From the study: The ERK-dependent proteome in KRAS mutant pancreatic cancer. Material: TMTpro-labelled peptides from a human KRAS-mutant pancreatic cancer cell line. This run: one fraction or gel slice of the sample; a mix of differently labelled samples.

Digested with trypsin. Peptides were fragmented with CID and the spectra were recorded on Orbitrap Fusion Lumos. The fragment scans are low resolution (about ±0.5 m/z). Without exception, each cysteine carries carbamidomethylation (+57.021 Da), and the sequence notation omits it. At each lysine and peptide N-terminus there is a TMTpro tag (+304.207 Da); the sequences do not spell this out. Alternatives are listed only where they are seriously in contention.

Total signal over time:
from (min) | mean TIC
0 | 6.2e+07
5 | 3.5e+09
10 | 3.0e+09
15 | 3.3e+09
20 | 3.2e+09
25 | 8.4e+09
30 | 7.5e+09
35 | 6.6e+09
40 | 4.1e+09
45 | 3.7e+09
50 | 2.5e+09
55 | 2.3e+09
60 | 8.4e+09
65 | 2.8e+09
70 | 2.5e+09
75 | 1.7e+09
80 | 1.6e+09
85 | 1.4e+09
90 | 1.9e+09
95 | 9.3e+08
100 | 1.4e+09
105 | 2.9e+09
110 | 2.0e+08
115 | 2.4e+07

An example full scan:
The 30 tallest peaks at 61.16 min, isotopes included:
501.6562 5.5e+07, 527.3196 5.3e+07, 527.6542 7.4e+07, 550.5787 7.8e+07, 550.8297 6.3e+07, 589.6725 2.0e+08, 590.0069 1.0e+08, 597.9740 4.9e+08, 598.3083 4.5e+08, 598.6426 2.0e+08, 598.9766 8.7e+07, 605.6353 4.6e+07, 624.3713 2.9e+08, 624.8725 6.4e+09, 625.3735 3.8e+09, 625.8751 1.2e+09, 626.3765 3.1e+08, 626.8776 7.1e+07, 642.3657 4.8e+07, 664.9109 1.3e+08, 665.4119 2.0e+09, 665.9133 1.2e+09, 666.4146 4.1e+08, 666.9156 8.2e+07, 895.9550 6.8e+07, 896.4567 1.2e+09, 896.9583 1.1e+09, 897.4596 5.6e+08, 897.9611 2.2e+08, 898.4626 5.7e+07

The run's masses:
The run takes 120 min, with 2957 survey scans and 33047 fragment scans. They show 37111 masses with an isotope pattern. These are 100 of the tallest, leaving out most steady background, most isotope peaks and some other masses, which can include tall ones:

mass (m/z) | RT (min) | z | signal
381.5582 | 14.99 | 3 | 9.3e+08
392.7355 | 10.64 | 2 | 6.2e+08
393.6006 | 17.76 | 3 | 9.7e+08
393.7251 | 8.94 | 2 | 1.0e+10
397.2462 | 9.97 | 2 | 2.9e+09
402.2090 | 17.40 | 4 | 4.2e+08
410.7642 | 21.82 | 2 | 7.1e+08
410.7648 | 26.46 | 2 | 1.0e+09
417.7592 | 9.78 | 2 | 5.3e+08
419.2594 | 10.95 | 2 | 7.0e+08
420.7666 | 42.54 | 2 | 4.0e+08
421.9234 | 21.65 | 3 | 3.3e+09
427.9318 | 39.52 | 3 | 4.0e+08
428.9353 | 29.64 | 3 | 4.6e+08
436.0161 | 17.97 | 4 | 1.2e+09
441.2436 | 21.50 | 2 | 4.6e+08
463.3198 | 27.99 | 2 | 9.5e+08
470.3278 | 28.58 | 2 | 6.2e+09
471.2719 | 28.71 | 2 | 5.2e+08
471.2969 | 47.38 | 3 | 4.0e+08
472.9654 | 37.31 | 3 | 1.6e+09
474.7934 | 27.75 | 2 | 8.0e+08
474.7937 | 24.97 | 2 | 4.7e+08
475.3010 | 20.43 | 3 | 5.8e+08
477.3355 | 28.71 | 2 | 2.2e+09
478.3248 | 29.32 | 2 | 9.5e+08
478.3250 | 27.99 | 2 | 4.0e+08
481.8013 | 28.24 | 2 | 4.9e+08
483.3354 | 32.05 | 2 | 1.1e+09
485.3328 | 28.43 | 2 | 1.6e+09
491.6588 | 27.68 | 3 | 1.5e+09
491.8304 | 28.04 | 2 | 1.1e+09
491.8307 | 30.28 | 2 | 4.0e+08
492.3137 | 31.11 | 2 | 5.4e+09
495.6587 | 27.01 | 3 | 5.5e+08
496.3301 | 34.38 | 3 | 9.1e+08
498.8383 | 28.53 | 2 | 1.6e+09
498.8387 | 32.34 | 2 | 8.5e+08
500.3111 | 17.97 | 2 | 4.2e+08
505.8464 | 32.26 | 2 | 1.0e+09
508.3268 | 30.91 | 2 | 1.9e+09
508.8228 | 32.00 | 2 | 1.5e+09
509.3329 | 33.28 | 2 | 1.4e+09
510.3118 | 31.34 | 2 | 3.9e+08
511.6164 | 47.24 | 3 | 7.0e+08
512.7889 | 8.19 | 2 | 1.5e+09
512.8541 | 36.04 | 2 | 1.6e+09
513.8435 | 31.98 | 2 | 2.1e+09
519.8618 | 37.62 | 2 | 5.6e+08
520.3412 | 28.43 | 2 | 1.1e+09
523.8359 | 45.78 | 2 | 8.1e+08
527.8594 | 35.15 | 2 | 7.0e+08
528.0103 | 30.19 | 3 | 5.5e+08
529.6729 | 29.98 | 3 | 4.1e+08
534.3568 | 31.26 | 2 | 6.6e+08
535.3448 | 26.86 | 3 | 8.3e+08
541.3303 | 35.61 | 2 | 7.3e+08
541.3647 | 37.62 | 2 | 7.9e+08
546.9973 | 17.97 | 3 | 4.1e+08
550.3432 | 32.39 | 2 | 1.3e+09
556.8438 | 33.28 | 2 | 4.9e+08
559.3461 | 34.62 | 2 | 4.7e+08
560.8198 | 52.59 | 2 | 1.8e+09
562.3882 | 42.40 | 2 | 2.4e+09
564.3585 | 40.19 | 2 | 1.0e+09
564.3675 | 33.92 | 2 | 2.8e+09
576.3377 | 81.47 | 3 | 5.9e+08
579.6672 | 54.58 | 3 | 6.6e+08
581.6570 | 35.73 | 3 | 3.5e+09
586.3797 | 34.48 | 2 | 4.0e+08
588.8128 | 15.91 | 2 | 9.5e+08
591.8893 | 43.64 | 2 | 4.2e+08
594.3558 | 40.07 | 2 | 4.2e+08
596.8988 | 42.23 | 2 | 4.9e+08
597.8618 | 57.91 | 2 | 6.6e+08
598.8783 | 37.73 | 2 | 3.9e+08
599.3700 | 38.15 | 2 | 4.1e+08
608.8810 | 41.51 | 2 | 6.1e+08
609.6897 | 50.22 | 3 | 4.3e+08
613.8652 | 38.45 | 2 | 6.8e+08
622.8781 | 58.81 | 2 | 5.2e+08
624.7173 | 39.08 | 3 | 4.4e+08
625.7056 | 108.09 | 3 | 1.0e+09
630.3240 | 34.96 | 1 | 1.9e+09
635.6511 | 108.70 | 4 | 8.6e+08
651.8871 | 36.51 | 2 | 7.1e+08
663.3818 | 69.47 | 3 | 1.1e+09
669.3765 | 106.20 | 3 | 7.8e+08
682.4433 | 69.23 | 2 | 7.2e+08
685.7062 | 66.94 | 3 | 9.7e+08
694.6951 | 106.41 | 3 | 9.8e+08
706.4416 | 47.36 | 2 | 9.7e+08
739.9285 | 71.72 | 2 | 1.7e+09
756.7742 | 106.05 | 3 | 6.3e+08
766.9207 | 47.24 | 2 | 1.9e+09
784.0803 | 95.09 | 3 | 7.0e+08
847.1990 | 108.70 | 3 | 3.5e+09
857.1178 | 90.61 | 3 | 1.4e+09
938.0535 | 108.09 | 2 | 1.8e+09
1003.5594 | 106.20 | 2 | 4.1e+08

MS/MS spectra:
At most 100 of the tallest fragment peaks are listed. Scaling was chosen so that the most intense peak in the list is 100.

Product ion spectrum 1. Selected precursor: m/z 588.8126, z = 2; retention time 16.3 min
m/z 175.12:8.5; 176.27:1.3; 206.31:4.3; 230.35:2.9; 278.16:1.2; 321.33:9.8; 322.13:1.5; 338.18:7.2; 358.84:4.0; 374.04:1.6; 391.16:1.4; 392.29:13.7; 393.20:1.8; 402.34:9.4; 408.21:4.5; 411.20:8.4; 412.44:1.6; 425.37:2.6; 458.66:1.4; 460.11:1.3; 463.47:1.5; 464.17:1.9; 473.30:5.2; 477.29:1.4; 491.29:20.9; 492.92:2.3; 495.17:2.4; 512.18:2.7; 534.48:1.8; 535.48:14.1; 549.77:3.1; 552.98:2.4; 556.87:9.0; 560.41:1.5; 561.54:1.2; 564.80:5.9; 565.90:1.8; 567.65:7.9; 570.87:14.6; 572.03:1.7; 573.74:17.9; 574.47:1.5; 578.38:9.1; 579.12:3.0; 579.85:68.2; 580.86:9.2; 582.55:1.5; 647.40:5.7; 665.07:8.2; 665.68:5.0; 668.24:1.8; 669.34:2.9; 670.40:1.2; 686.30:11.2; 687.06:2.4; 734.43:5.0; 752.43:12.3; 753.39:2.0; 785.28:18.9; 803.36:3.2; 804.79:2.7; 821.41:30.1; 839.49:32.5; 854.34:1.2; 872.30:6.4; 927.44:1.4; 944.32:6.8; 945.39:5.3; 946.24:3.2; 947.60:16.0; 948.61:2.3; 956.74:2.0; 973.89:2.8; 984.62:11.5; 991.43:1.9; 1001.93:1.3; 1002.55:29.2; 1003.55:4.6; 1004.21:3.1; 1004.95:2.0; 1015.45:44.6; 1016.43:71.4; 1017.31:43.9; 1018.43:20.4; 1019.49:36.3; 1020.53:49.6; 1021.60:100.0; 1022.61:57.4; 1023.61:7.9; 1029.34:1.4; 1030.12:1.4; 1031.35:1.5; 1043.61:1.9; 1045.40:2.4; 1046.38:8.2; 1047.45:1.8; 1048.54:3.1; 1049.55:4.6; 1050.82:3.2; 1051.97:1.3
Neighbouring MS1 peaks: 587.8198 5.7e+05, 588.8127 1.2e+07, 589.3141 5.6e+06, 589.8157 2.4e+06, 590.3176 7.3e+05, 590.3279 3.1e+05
Call: SVSSSSYR [confident, 99%]
Source protein: Vimentin (VIM, P08670)
Labelled peaks:
- precursor-H2O(2+), 579.85
- b6, 839.49
- b6-H2O, 821.41
- b7, 1002.55
- b2, 491.29
- y7, 785.28
- b1, 392.29
- b5, 752.43
- y6, 686.30
- b3, 578.38
- y1, 175.12
- y2, 338.18
- b4-H2O, 647.40
- b2-H2O, 473.30
- b5-H2O, 734.43
- b7 iso1, 1003.55
- y3-NH3, 408.21
- y6-NH3, 669.34
- y4, 512.18
- y3, 425.37
- y4-NH3, 495.17
- b5 iso1, 753.39
- b1 iso1, 393.20
- y6-NH3 iso1, 670.40

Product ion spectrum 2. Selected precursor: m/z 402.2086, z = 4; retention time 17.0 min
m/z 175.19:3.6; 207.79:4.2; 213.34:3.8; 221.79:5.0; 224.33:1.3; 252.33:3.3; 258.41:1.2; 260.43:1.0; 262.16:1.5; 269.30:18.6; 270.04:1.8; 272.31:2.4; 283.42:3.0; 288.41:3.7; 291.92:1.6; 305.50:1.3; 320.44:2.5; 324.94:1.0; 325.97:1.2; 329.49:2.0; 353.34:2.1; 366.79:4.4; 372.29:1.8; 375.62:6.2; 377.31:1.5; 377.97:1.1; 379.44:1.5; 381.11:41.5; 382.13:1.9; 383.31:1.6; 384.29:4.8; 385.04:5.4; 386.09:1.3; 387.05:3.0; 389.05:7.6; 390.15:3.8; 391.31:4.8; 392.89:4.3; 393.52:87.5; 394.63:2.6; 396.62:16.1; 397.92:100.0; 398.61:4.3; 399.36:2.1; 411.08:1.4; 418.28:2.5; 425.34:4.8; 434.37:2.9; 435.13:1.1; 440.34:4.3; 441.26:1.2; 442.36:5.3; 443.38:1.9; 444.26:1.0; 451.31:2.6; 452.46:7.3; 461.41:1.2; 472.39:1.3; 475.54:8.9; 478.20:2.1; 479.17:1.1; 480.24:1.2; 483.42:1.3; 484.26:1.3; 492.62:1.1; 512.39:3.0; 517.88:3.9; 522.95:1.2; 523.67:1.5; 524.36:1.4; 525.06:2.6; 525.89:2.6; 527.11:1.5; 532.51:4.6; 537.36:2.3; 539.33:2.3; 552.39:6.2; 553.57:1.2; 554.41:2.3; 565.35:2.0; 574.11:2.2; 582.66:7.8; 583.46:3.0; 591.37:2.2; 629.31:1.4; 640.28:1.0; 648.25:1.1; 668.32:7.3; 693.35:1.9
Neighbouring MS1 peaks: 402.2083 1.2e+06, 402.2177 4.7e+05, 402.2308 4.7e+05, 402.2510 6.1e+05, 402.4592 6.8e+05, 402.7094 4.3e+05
Call: HTNYTMEHIR [confident, 98%]
Source protein: Alpha-actinin-4 (ACTN4, O43707) (or a close relative)
Labelled peaks:
- precursor-H2O(4+), 397.92
- y6(2+), 393.52
- y7(2+), 475.54
- b1, 442.36
- y3, 425.34
- y1, 175.19
- y4, 554.41
- b1 iso1, 443.38

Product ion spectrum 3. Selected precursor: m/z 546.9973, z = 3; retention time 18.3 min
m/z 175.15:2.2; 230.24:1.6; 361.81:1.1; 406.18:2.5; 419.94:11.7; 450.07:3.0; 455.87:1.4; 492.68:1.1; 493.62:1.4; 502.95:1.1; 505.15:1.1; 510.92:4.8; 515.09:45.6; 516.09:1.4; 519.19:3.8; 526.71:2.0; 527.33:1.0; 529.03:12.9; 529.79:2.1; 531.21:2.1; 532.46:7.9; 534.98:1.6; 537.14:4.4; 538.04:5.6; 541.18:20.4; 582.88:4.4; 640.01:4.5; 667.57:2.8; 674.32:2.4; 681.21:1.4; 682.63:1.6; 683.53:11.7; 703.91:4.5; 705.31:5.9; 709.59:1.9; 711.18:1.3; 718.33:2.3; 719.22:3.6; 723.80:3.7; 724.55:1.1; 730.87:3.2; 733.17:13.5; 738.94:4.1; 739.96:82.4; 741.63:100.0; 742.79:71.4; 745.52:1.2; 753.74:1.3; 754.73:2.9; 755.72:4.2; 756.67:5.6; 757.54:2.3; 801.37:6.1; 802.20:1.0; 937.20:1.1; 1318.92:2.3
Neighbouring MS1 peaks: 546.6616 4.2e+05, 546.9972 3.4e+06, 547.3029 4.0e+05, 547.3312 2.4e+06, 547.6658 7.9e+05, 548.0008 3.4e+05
Call: TKPTQNSVR [fairly confident, 90%]
Source protein: CTP synthase 1 (CTPS1, P17812) (or a close relative)
Labelled peaks:
- precursor-H2O(3+), 541.18
- b8(2+), 733.17
- b7(2+), 683.53
- b2(2+), 419.94
- y7, 801.37
- b6(2+), 640.01
- b5(2+), 582.88
- b1, 406.18
- y1, 175.15
- y7 iso1, 802.20

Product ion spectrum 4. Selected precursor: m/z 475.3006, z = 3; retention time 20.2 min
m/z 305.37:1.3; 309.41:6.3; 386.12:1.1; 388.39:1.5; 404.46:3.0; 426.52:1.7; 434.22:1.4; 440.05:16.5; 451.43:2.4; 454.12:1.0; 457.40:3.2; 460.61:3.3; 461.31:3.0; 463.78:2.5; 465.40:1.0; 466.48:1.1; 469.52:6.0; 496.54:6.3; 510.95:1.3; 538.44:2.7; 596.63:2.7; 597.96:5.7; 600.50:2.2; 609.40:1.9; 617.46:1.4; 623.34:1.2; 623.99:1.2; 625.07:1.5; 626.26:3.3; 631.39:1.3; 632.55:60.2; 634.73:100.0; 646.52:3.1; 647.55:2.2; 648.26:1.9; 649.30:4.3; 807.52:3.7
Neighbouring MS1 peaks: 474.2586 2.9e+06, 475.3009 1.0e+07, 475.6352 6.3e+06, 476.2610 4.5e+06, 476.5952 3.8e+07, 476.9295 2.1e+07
Call: VGRPTASK [fairly confident, 90%]
Source protein: Nuclear ubiquitous casein and cyclin-dependent kinase substrate 1 (NUCKS1, Q9H1E3)
Labelled peaks:
- b3(2+), 309.41
- y5, 807.52
- b2, 461.31
- y2, 538.44
- y1, 451.43
- b3-NH3, 600.50

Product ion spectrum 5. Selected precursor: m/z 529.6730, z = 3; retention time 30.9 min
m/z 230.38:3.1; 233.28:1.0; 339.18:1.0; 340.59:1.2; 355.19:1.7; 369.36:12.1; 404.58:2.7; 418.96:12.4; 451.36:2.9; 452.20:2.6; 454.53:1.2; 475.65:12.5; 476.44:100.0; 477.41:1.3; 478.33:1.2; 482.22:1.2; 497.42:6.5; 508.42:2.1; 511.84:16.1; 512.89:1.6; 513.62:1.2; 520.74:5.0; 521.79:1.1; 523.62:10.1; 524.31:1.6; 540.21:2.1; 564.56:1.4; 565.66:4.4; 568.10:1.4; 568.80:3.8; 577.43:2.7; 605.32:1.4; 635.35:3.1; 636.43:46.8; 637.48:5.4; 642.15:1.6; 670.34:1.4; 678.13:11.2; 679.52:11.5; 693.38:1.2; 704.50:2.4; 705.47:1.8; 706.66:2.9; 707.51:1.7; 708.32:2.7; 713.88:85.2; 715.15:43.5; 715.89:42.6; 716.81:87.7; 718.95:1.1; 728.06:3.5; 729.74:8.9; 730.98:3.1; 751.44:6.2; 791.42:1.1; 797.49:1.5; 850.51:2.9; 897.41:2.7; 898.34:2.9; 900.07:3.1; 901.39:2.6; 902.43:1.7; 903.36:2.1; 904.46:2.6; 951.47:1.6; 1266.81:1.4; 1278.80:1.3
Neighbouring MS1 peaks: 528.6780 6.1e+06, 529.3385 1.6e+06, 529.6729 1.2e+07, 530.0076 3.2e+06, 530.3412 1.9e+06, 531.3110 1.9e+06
Call: KVDAGGK [confident, 99%]
Source protein: Large ribosomal subunit protein eL6 (RPL6, Q02878)
Labelled peaks:
- b3(2+), 476.44
- y4, 636.43
- b4(2+), 511.84
- b2(2+), 418.96
- b1(2+), 369.36
- precursor-H2O(3+), 523.62
- y5, 751.44
- y4 iso1, 637.48
- b6(2+), 568.80
- y6, 850.51
- y1, 451.36
- y2, 508.42

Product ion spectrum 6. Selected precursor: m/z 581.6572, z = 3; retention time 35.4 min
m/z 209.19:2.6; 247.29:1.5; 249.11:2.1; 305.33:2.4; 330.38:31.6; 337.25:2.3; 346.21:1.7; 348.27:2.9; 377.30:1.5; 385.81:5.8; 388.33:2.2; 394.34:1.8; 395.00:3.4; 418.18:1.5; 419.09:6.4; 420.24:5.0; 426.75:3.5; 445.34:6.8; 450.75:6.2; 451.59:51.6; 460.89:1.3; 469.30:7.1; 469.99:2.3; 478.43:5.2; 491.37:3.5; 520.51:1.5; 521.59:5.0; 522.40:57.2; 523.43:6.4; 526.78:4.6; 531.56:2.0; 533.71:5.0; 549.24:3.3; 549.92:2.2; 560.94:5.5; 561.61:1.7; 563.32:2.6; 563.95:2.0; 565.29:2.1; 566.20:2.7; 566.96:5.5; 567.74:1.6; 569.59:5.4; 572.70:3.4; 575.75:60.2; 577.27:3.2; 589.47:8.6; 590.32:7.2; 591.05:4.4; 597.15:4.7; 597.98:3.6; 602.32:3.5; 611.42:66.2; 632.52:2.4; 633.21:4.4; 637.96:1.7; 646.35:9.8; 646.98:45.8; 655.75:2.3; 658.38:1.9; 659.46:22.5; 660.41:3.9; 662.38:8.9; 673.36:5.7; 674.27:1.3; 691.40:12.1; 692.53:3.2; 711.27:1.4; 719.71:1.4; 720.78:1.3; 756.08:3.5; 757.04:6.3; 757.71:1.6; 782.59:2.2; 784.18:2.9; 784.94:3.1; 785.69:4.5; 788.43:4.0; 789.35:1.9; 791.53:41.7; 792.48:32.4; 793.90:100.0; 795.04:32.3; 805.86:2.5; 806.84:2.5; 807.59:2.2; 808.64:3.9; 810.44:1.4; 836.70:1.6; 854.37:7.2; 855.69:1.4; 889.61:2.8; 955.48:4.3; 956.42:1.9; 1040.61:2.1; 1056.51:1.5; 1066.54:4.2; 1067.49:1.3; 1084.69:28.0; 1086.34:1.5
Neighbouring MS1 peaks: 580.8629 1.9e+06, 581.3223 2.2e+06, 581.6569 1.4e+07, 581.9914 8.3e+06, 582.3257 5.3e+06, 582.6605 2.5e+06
Call: DAVTYTEHAK [confident, 99%]
Source protein: Histone H4 (H4C1, P62805)
Labelled peaks:
- b8(2+), 611.42
- precursor-H2O(3+), 575.75
- y2, 522.40
- y1, 451.59
- b9(2+), 646.98
- y3(2+), 330.38
- b7, 1084.69
- y3, 659.46
- b4, 691.40
- y9(2+), 662.38
- b5, 854.37
- y5(2+), 445.34
- y2 iso1, 523.43
- y6(2+), 526.78
- b6, 955.48
- y4, 788.43
- y3 iso1, 660.41
- b2, 491.37
- b4 iso1, 692.53
- y5, 889.61
- b6 iso1, 956.42
- y4 iso1, 789.35

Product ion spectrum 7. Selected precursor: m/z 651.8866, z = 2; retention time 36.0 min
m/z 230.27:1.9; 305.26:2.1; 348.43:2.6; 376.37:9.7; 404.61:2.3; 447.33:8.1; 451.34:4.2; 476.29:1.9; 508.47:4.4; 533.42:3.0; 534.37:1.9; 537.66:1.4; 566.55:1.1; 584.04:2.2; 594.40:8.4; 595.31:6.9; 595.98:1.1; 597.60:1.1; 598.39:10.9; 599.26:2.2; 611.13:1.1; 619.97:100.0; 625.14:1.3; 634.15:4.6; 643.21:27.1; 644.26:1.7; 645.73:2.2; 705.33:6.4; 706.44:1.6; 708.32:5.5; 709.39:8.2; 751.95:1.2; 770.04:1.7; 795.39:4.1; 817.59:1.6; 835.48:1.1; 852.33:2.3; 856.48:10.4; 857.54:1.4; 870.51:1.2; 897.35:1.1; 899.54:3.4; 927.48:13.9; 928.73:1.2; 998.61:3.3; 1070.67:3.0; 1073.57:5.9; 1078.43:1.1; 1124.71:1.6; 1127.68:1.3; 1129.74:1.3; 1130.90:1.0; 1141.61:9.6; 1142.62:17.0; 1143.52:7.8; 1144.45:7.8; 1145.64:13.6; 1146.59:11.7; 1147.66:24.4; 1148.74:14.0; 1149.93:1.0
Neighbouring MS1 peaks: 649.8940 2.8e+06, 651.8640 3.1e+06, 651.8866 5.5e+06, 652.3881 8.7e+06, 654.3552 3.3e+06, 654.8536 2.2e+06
Call: AAFNSGK [confident, 99%]
Source protein: Glyceraldehyde-3-phosphate dehydrogenase (GAPDH, P04406)
Labelled peaks:
- precursor-H2O(2+), 643.21
- y6, 927.48
- y5, 856.48
- b1, 376.37
- b3, 594.40
- y4, 709.39
- b2, 447.33
- b4, 708.32
- y2, 508.47
- y1, 451.34
- b5, 795.39
- b6, 852.33
- y5 iso1, 857.54

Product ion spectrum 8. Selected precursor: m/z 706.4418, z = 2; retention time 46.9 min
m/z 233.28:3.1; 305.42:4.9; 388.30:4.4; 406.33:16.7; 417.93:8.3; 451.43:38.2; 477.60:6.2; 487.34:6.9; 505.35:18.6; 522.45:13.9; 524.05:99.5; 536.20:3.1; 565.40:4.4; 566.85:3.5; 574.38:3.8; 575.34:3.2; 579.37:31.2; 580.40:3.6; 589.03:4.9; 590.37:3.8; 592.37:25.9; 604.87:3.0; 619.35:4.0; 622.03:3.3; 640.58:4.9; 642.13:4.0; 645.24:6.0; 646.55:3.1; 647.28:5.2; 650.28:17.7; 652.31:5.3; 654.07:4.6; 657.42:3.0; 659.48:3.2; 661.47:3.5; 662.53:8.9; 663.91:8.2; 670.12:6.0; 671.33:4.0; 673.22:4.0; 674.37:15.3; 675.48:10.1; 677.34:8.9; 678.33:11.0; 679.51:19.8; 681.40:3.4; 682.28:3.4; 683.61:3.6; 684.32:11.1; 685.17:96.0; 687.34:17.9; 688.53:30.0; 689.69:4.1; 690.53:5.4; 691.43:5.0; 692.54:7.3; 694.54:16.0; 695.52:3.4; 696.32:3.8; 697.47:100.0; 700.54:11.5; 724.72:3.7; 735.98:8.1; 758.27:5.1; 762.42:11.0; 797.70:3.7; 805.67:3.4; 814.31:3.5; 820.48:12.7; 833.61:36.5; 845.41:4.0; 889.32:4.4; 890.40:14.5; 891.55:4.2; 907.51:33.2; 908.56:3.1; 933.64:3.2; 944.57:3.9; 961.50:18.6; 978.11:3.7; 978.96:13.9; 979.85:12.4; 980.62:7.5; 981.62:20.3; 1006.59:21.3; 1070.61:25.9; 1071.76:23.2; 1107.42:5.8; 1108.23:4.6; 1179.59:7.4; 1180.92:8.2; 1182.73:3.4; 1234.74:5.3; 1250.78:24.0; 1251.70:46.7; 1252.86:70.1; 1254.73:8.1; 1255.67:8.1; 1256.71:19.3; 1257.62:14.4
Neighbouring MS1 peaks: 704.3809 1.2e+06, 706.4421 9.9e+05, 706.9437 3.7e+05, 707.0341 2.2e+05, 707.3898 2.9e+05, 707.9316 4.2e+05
Call: TVSLGAGAK [confident, 99%]
Source protein: Nucleophosmin (NPM1, P06748)
Labelled peaks:
- precursor-H2O(2+), 697.47
- y1, 451.43
- b6, 833.61
- y7, 907.51
- y3, 579.37
- b3, 592.37
- y8, 1006.59
- b2, 505.35
- b8, 961.50
- b4-H2O, 687.34
- y4, 650.28
- b1, 406.33
- b7, 890.40
- y2, 522.45
- y6, 820.48
- b5, 762.42
- b2-H2O, 487.34
- b7 iso1, 891.55
- b3-H2O, 574.38
- y3 iso1, 580.40
- y7 iso1, 908.56

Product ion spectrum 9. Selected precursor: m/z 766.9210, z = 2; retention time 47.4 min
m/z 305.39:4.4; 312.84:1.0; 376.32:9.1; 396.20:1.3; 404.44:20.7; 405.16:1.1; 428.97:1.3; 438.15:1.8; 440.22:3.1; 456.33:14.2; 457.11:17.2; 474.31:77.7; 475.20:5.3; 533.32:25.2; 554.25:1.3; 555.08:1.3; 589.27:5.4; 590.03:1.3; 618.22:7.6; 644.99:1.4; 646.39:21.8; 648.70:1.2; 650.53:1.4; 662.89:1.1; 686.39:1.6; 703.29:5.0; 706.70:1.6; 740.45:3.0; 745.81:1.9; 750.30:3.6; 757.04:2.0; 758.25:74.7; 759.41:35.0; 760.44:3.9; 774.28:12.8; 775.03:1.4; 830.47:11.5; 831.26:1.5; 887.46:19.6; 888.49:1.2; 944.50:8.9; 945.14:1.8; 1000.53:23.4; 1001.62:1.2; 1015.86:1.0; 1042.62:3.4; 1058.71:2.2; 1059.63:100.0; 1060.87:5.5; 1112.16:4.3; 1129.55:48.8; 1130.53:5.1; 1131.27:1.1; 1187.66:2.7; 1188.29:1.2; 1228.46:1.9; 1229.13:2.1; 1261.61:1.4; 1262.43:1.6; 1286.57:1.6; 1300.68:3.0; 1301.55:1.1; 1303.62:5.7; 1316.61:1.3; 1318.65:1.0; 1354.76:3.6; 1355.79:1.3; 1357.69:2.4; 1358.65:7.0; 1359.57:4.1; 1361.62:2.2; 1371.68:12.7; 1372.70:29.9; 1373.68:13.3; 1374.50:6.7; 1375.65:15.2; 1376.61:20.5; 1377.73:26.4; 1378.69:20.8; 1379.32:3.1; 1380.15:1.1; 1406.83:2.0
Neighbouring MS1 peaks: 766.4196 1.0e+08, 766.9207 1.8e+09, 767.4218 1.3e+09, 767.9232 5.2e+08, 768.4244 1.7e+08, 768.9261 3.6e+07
Call: VEIIANDQGNR [leaning, 65%] / VEILANDQGNR [doubtful, 30%]
The I/L forms fit the peaks equally well.
Source protein: Heat shock cognate 71 kDa protein (HSPA8, P11142) (or a close relative)
Labelled peaks (best match):
- b7, 1059.63
- y4, 474.31
- precursor-H2O(2+), 758.25
- y10, 1129.55
- b2, 533.32
- y9, 1000.53
- b3, 646.39
- b1, 404.44
- y8, 887.46
- y4-NH3, 457.11
- y4-H2O, 456.33
- y7, 774.28
- b5, 830.47
- a1, 376.32
- b6, 944.50
- a3, 618.22
- b10, 1358.65
- y5, 589.27
- y4 iso1, 475.20
- y10 iso1, 1130.53
- y6, 703.29
- b10 iso1, 1359.57
- b7-NH3, 1042.62
- b8, 1187.66
- y8 iso1, 888.49
- y9 iso1, 1001.62

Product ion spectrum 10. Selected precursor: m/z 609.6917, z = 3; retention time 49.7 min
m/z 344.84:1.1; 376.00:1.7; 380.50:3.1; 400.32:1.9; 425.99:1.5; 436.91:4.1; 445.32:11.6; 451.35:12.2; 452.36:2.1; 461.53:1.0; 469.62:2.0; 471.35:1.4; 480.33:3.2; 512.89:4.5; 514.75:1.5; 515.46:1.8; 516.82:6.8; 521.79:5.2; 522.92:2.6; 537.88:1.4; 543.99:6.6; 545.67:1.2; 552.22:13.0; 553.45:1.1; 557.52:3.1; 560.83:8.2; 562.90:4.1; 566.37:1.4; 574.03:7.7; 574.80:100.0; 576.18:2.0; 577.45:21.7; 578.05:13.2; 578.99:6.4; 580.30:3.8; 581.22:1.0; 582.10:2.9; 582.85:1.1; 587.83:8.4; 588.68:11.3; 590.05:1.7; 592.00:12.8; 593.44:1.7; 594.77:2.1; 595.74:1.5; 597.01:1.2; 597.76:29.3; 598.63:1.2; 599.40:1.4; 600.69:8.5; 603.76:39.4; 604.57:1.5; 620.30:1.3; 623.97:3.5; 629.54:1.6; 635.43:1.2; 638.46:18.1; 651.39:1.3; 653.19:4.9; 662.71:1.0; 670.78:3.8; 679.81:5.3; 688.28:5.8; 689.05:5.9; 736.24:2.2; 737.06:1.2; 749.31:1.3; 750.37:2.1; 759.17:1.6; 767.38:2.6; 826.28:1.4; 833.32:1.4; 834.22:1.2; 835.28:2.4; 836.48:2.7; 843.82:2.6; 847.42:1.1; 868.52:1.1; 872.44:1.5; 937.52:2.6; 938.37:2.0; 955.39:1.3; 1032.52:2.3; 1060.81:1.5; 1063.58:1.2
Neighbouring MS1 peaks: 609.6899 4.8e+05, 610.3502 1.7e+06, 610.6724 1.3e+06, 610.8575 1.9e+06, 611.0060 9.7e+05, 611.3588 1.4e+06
Call: HFVALSTNTTK [confident, 99%]
Source protein: Glucose-6-phosphate isomerase (GPI, P06744)
Labelled peaks:
- precursor-H2O(3+), 603.76
- b9(2+), 638.46
- y2, 552.22
- y1, 451.35
- b8(2+), 587.83
- b10(2+), 689.05
- b3, 688.28
- y3, 653.19
- b5(2+), 436.91
- b6(2+), 480.33
- y4, 767.38
- y1 iso1, 452.36
- y4-NH3, 750.37

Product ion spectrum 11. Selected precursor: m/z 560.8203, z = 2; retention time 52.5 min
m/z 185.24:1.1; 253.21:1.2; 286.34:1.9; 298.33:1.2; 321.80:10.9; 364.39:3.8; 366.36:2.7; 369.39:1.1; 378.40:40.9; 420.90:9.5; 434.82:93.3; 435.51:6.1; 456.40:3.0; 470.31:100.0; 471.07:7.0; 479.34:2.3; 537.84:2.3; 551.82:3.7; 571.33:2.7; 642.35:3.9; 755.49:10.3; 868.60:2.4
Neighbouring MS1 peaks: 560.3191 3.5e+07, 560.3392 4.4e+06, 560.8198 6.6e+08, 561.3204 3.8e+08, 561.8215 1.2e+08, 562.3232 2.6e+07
Call: EHALLAY [confident, 99%]
Source protein: Elongation factor 1-alpha 1 (EEF1A1, P68104) (or a close relative)
Labelled peaks:
- b6(2+), 470.31
- b5(2+), 434.82
- b4(2+), 378.40
- b4, 755.49
- b3, 642.35
- precursor-H2O(2+), 551.82
- b2, 571.33
- y3, 366.36
- b5, 868.60
- y4, 479.34
- y2, 253.21

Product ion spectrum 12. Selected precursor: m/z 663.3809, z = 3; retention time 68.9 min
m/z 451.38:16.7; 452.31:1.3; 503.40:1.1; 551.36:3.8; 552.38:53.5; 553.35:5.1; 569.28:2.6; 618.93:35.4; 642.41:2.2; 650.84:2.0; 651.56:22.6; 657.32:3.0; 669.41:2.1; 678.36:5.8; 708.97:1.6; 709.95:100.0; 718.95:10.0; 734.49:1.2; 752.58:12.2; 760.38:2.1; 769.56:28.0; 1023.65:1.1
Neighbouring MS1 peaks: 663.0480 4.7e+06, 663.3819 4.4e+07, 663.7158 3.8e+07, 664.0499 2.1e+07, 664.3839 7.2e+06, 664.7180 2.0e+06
Call: STGGAPTFNVTVTK [fairly confident, 90%]
Source protein: Profilin-1 (PFN1, P07737)
Labelled peaks:
- b12-H2O(2+), 709.95
- y2, 552.38
- b10(2+), 618.93
- b13(2+), 769.56
- y3, 651.56
- y1, 451.38
- y4, 752.58
- b12(2+), 718.95
- b5, 678.36
- y2 iso1, 553.35
- b9(2+), 569.28
- b11(2+), 669.41
- b13-H2O(2+), 760.38
- y1 iso1, 452.31
- b8, 1023.65

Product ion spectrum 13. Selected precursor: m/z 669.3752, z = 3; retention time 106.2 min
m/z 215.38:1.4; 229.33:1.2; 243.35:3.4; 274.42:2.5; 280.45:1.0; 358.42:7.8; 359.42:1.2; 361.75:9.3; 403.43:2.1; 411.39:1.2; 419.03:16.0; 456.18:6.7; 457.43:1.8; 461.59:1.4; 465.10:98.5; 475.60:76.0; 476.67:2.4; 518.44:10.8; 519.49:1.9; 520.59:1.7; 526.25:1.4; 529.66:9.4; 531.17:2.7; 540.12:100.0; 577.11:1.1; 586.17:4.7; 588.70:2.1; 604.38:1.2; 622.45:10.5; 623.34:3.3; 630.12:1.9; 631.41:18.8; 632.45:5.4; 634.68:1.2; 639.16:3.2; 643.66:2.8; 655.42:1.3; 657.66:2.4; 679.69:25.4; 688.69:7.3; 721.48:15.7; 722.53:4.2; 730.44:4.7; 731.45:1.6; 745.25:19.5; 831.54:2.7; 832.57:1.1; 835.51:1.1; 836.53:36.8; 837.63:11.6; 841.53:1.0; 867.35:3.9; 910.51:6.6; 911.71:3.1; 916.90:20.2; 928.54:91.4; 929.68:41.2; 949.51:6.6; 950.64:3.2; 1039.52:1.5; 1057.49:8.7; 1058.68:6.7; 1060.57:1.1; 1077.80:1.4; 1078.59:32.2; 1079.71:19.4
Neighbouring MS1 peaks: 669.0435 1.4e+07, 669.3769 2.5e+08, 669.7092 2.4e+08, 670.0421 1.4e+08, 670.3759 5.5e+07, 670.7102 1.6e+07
Call: AVFVDLEPTVIDEVR [confident, 99%]
Source protein: Tubulin alpha-1B chain (TUBA1B, P68363) (or a close relative)
Labelled peaks:
- b7(2+), 540.12
- y8(2+), 465.10
- y8, 928.54
- b6(2+) or b2, 475.60
- y8 iso1, 929.68
- b5, 836.53
- b7, 1078.59
- b10-H2O(2+), 679.69
- b14(2+), 916.90
- b11(2+), 745.25
- b7 iso1, 1079.71
- y5, 631.41
- b5(2+), 419.03
- b4, 721.48
- b5 iso1, 837.63
- y4, 518.44
- b3, 622.45
- y9(2+), 529.66
- y9, 1057.49
- y9 iso1, 1058.68
- b6, 949.51
- y8-H2O, 910.51
- y5 iso1, 632.45
- y6, 730.44
- b4 iso1, 722.53
- b3 iso1, 623.34
- b6 iso1, 950.64
- y8-H2O iso1, 911.71
- y11(2+), 643.66
- y7, 831.54
- y4 iso1, 519.49
- y6 iso1, 731.45
- y7 iso1, 832.57

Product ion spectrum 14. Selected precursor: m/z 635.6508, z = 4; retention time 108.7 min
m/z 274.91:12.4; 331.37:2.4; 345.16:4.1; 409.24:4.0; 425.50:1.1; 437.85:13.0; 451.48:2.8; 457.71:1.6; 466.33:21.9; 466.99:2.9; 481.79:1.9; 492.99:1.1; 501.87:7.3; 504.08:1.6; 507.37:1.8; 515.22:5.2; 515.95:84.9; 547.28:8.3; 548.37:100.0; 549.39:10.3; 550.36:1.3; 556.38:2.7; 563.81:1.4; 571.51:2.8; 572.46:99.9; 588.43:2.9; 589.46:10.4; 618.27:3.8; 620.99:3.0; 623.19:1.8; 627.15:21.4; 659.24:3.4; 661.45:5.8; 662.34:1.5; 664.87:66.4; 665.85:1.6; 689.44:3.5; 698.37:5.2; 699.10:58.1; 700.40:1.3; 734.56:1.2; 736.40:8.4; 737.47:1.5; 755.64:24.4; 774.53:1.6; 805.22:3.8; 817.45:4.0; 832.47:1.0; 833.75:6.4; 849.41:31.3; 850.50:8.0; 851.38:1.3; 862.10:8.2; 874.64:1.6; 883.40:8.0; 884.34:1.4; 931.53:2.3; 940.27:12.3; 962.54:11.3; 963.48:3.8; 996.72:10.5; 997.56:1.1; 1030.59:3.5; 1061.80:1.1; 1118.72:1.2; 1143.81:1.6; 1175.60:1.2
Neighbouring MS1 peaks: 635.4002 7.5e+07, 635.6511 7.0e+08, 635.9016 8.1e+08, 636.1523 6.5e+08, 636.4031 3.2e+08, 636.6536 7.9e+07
Call: VTIAQGGVLPNIQAVLLPK [confident, 99%]
Source protein: Histone H2A type 1-A (H2AC1, Q96QV6) (or a close relative)
Labelled peaks:
- y2, 548.37
- b9(2+), 572.46
- b8(2+), 515.95
- y10(2+), 699.10
- y11(2+), 755.64
- b7(2+), 466.33
- y2(2+), 274.91
- b16(2+), 940.27
- b17(2+), 996.72
- y2 iso1, 549.39
- y14(2+), 862.10
- b15(2+), 883.40
- y13(2+), 833.75
- y3, 661.45
- b5, 817.45
- y12(2+), 805.22
- b3, 618.27
- b8, 1030.59
- b4, 689.44
- b10(2+), 620.99
- y1, 451.48
- y3(2+), 331.37
- b7, 931.53
- y3 iso1, 662.34

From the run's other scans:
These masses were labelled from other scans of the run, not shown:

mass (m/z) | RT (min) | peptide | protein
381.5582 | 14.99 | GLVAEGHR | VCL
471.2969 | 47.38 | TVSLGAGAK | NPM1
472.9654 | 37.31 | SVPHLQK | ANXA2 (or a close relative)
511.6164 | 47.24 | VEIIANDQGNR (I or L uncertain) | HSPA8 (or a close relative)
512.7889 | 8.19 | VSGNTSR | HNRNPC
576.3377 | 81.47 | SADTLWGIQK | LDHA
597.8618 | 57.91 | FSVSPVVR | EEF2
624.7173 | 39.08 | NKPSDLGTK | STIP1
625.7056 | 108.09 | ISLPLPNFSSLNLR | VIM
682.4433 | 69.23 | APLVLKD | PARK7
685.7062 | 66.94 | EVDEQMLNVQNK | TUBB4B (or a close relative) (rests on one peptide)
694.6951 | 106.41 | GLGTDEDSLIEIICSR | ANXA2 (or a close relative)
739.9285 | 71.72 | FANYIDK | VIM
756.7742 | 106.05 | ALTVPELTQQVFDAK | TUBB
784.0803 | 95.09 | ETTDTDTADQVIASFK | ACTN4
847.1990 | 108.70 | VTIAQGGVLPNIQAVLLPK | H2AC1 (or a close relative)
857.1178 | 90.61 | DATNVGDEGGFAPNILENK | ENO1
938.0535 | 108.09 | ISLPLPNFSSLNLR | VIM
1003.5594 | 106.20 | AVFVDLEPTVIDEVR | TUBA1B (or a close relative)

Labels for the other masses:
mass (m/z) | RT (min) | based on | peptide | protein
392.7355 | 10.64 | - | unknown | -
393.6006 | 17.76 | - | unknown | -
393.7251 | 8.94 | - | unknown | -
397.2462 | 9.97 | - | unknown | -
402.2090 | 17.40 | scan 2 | HTNYTMEHIR | ACTN4 (or a close relative)
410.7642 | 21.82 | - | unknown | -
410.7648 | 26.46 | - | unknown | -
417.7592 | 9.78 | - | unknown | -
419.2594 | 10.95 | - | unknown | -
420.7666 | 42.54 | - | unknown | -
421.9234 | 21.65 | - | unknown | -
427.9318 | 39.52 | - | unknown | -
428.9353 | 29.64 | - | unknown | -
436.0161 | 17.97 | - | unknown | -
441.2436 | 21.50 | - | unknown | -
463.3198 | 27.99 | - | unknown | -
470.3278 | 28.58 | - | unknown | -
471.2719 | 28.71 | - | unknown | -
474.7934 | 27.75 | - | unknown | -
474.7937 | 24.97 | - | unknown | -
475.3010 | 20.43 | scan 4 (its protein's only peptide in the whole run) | VGRPTASK | NUCKS1 (rests on one peptide)
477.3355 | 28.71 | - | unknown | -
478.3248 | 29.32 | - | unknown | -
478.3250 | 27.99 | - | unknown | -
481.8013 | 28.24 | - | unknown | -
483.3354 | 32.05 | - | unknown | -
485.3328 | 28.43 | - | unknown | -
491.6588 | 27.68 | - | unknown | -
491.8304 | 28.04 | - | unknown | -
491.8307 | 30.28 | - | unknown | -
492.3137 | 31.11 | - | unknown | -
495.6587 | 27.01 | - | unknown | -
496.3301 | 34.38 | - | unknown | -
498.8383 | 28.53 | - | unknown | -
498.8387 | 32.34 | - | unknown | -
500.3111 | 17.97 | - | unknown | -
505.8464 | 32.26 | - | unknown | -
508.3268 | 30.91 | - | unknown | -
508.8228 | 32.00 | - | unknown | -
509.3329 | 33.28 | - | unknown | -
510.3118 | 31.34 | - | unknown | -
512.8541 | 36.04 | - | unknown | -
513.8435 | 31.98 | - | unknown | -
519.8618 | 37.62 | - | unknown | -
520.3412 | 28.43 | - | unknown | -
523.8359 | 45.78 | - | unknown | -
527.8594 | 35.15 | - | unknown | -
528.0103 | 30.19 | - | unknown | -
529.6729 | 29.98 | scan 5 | KVDAGGK | RPL6
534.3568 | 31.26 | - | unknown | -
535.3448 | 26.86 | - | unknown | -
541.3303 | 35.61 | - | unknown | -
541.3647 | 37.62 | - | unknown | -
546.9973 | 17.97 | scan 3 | TKPTQNSVR | CTPS1 (or a close relative)
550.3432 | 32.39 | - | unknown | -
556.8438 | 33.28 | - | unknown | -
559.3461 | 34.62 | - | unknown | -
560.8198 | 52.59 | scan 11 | EHALLAY | EEF1A1 (or a close relative)
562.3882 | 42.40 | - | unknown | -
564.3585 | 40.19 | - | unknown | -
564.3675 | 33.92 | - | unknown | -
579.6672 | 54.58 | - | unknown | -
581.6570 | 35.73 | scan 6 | DAVTYTEHAK | H4C1
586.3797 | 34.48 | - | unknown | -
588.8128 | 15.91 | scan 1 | SVSSSSYR | VIM
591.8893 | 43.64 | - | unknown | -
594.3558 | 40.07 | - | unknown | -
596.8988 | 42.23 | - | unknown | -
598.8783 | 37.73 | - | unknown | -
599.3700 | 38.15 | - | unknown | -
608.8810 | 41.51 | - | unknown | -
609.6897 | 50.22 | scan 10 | HFVALSTNTTK | GPI
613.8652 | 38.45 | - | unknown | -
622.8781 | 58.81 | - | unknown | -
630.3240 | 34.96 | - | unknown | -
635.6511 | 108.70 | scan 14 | VTIAQGGVLPNIQAVLLPK | H2AC1 (or a close relative)
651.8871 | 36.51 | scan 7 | AAFNSGK | GAPDH
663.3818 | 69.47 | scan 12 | STGGAPTFNVTVTK | PFN1
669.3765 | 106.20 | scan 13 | AVFVDLEPTVIDEVR | TUBA1B (or a close relative)
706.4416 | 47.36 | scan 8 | TVSLGAGAK | NPM1
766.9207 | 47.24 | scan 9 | VEIIANDQGNR (I or L uncertain) | HSPA8 (or a close relative)

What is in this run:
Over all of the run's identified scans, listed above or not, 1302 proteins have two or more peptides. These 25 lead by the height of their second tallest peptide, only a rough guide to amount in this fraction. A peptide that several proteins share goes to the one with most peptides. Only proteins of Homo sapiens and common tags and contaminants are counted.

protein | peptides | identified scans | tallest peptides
Histone H2A type 1-A (H2AC1, Q96QV6) (or a close relative) | 3 | 9 | 7.6e+09 3.5e+09 7.0e+06
Elongation factor 1-alpha 1 (EEF1A1, P68104) (or a close relative) | 9 | 29 | 2.3e+09 1.8e+09 3.2e+08
Vimentin (VIM, P08670) | 7 | 30 | 1.8e+09 1.7e+09 9.5e+08
Heat shock cognate 71 kDa protein (HSPA8, P11142) | 10 | 34 | 1.9e+09 1.4e+09 7.2e+07
Annexin A2 (ANXA2, P07355) (or a close relative) | 6 | 35 | 1.6e+09 9.8e+08 1.7e+08
Alpha-actinin-4 (ACTN4, O43707) | 14 | 48 | 1.5e+09 7.0e+08 5.5e+08
Keratin, type II cytoskeletal 8 (KRT8, P05787) | 5 | 12 | 8.8e+09 3.6e+08 4.7e+06
ADP/ATP translocase 3 (SLC25A6, P12236) | 8 | 18 | 6.3e+08 2.8e+08 1.4e+08
Glyceraldehyde-3-phosphate dehydrogenase (GAPDH, P04406) | 6 | 13 | 7.1e+08 2.1e+08 1.2e+07
Heterogeneous nuclear ribonucleoproteins C1/C2 (HNRNPC, P07910) | 6 | 30 | 1.5e+09 2.0e+08 1.3e+08
T-complex protein 1 subunit zeta (CCT6A, P40227) | 4 | 13 | 2.0e+08 2.0e+08 1.0e+08
Ribosomal protein uL24-like (RPL26L1, Q9UNX3) (or a close relative) | 2 | 5 | 3.2e+08 2.0e+08
Protein disulfide-isomerase (P4HB, P07237) | 7 | 17 | 2.1e+08 1.9e+08 1.4e+08
Vinculin (VCL, P18206) | 9 | 39 | 9.3e+08 1.8e+08 1.3e+08
Nucleolin (NCL, P19338) | 4 | 12 | 2.3e+08 1.8e+08 7.2e+06
Neuroblast differentiation-associated protein AHNAK (AHNAK, Q09666) | 29 | 79 | 1.9e+08 1.7e+08 1.5e+08
Heterogeneous nuclear ribonucleoprotein K (HNRNPK, P61978) | 3 | 6 | 2.6e+08 1.7e+08 4.2e+06
Heat shock protein HSP 90-beta (HSP90AB1, P08238) | 10 | 18 | 2.0e+08 1.4e+08 1.2e+07
Tubulin alpha-1B chain (TUBA1B, P68363) (or a close relative) | 6 | 47 | 7.8e+08 1.1e+08 2.4e+07
Fatty acid synthase (FASN, P49327) | 14 | 31 | 2.3e+08 1.1e+08 1.0e+08
Nucleolar RNA helicase 2 (DDX21, Q9NR30) | 8 | 13 | 1.3e+08 1.1e+08 5.1e+07
Small ribosomal subunit protein uS4 (RPS9, P46781) | 2 | 2 | 1.5e+08 1.1e+08
Prelamin-A/C (LMNA, P02545) | 8 | 16 | 1.0e+08 1.0e+08 3.4e+07
Histone H4 (H4C1, P62805) | 3 | 8 | 3.5e+09 9.9e+07 3.0e+06
Leucine-rich PPR motif-containing protein, mitochondrial (LRPPRC, P42704) | 9 | 21 | 1.4e+08 9.0e+07 8.7e+07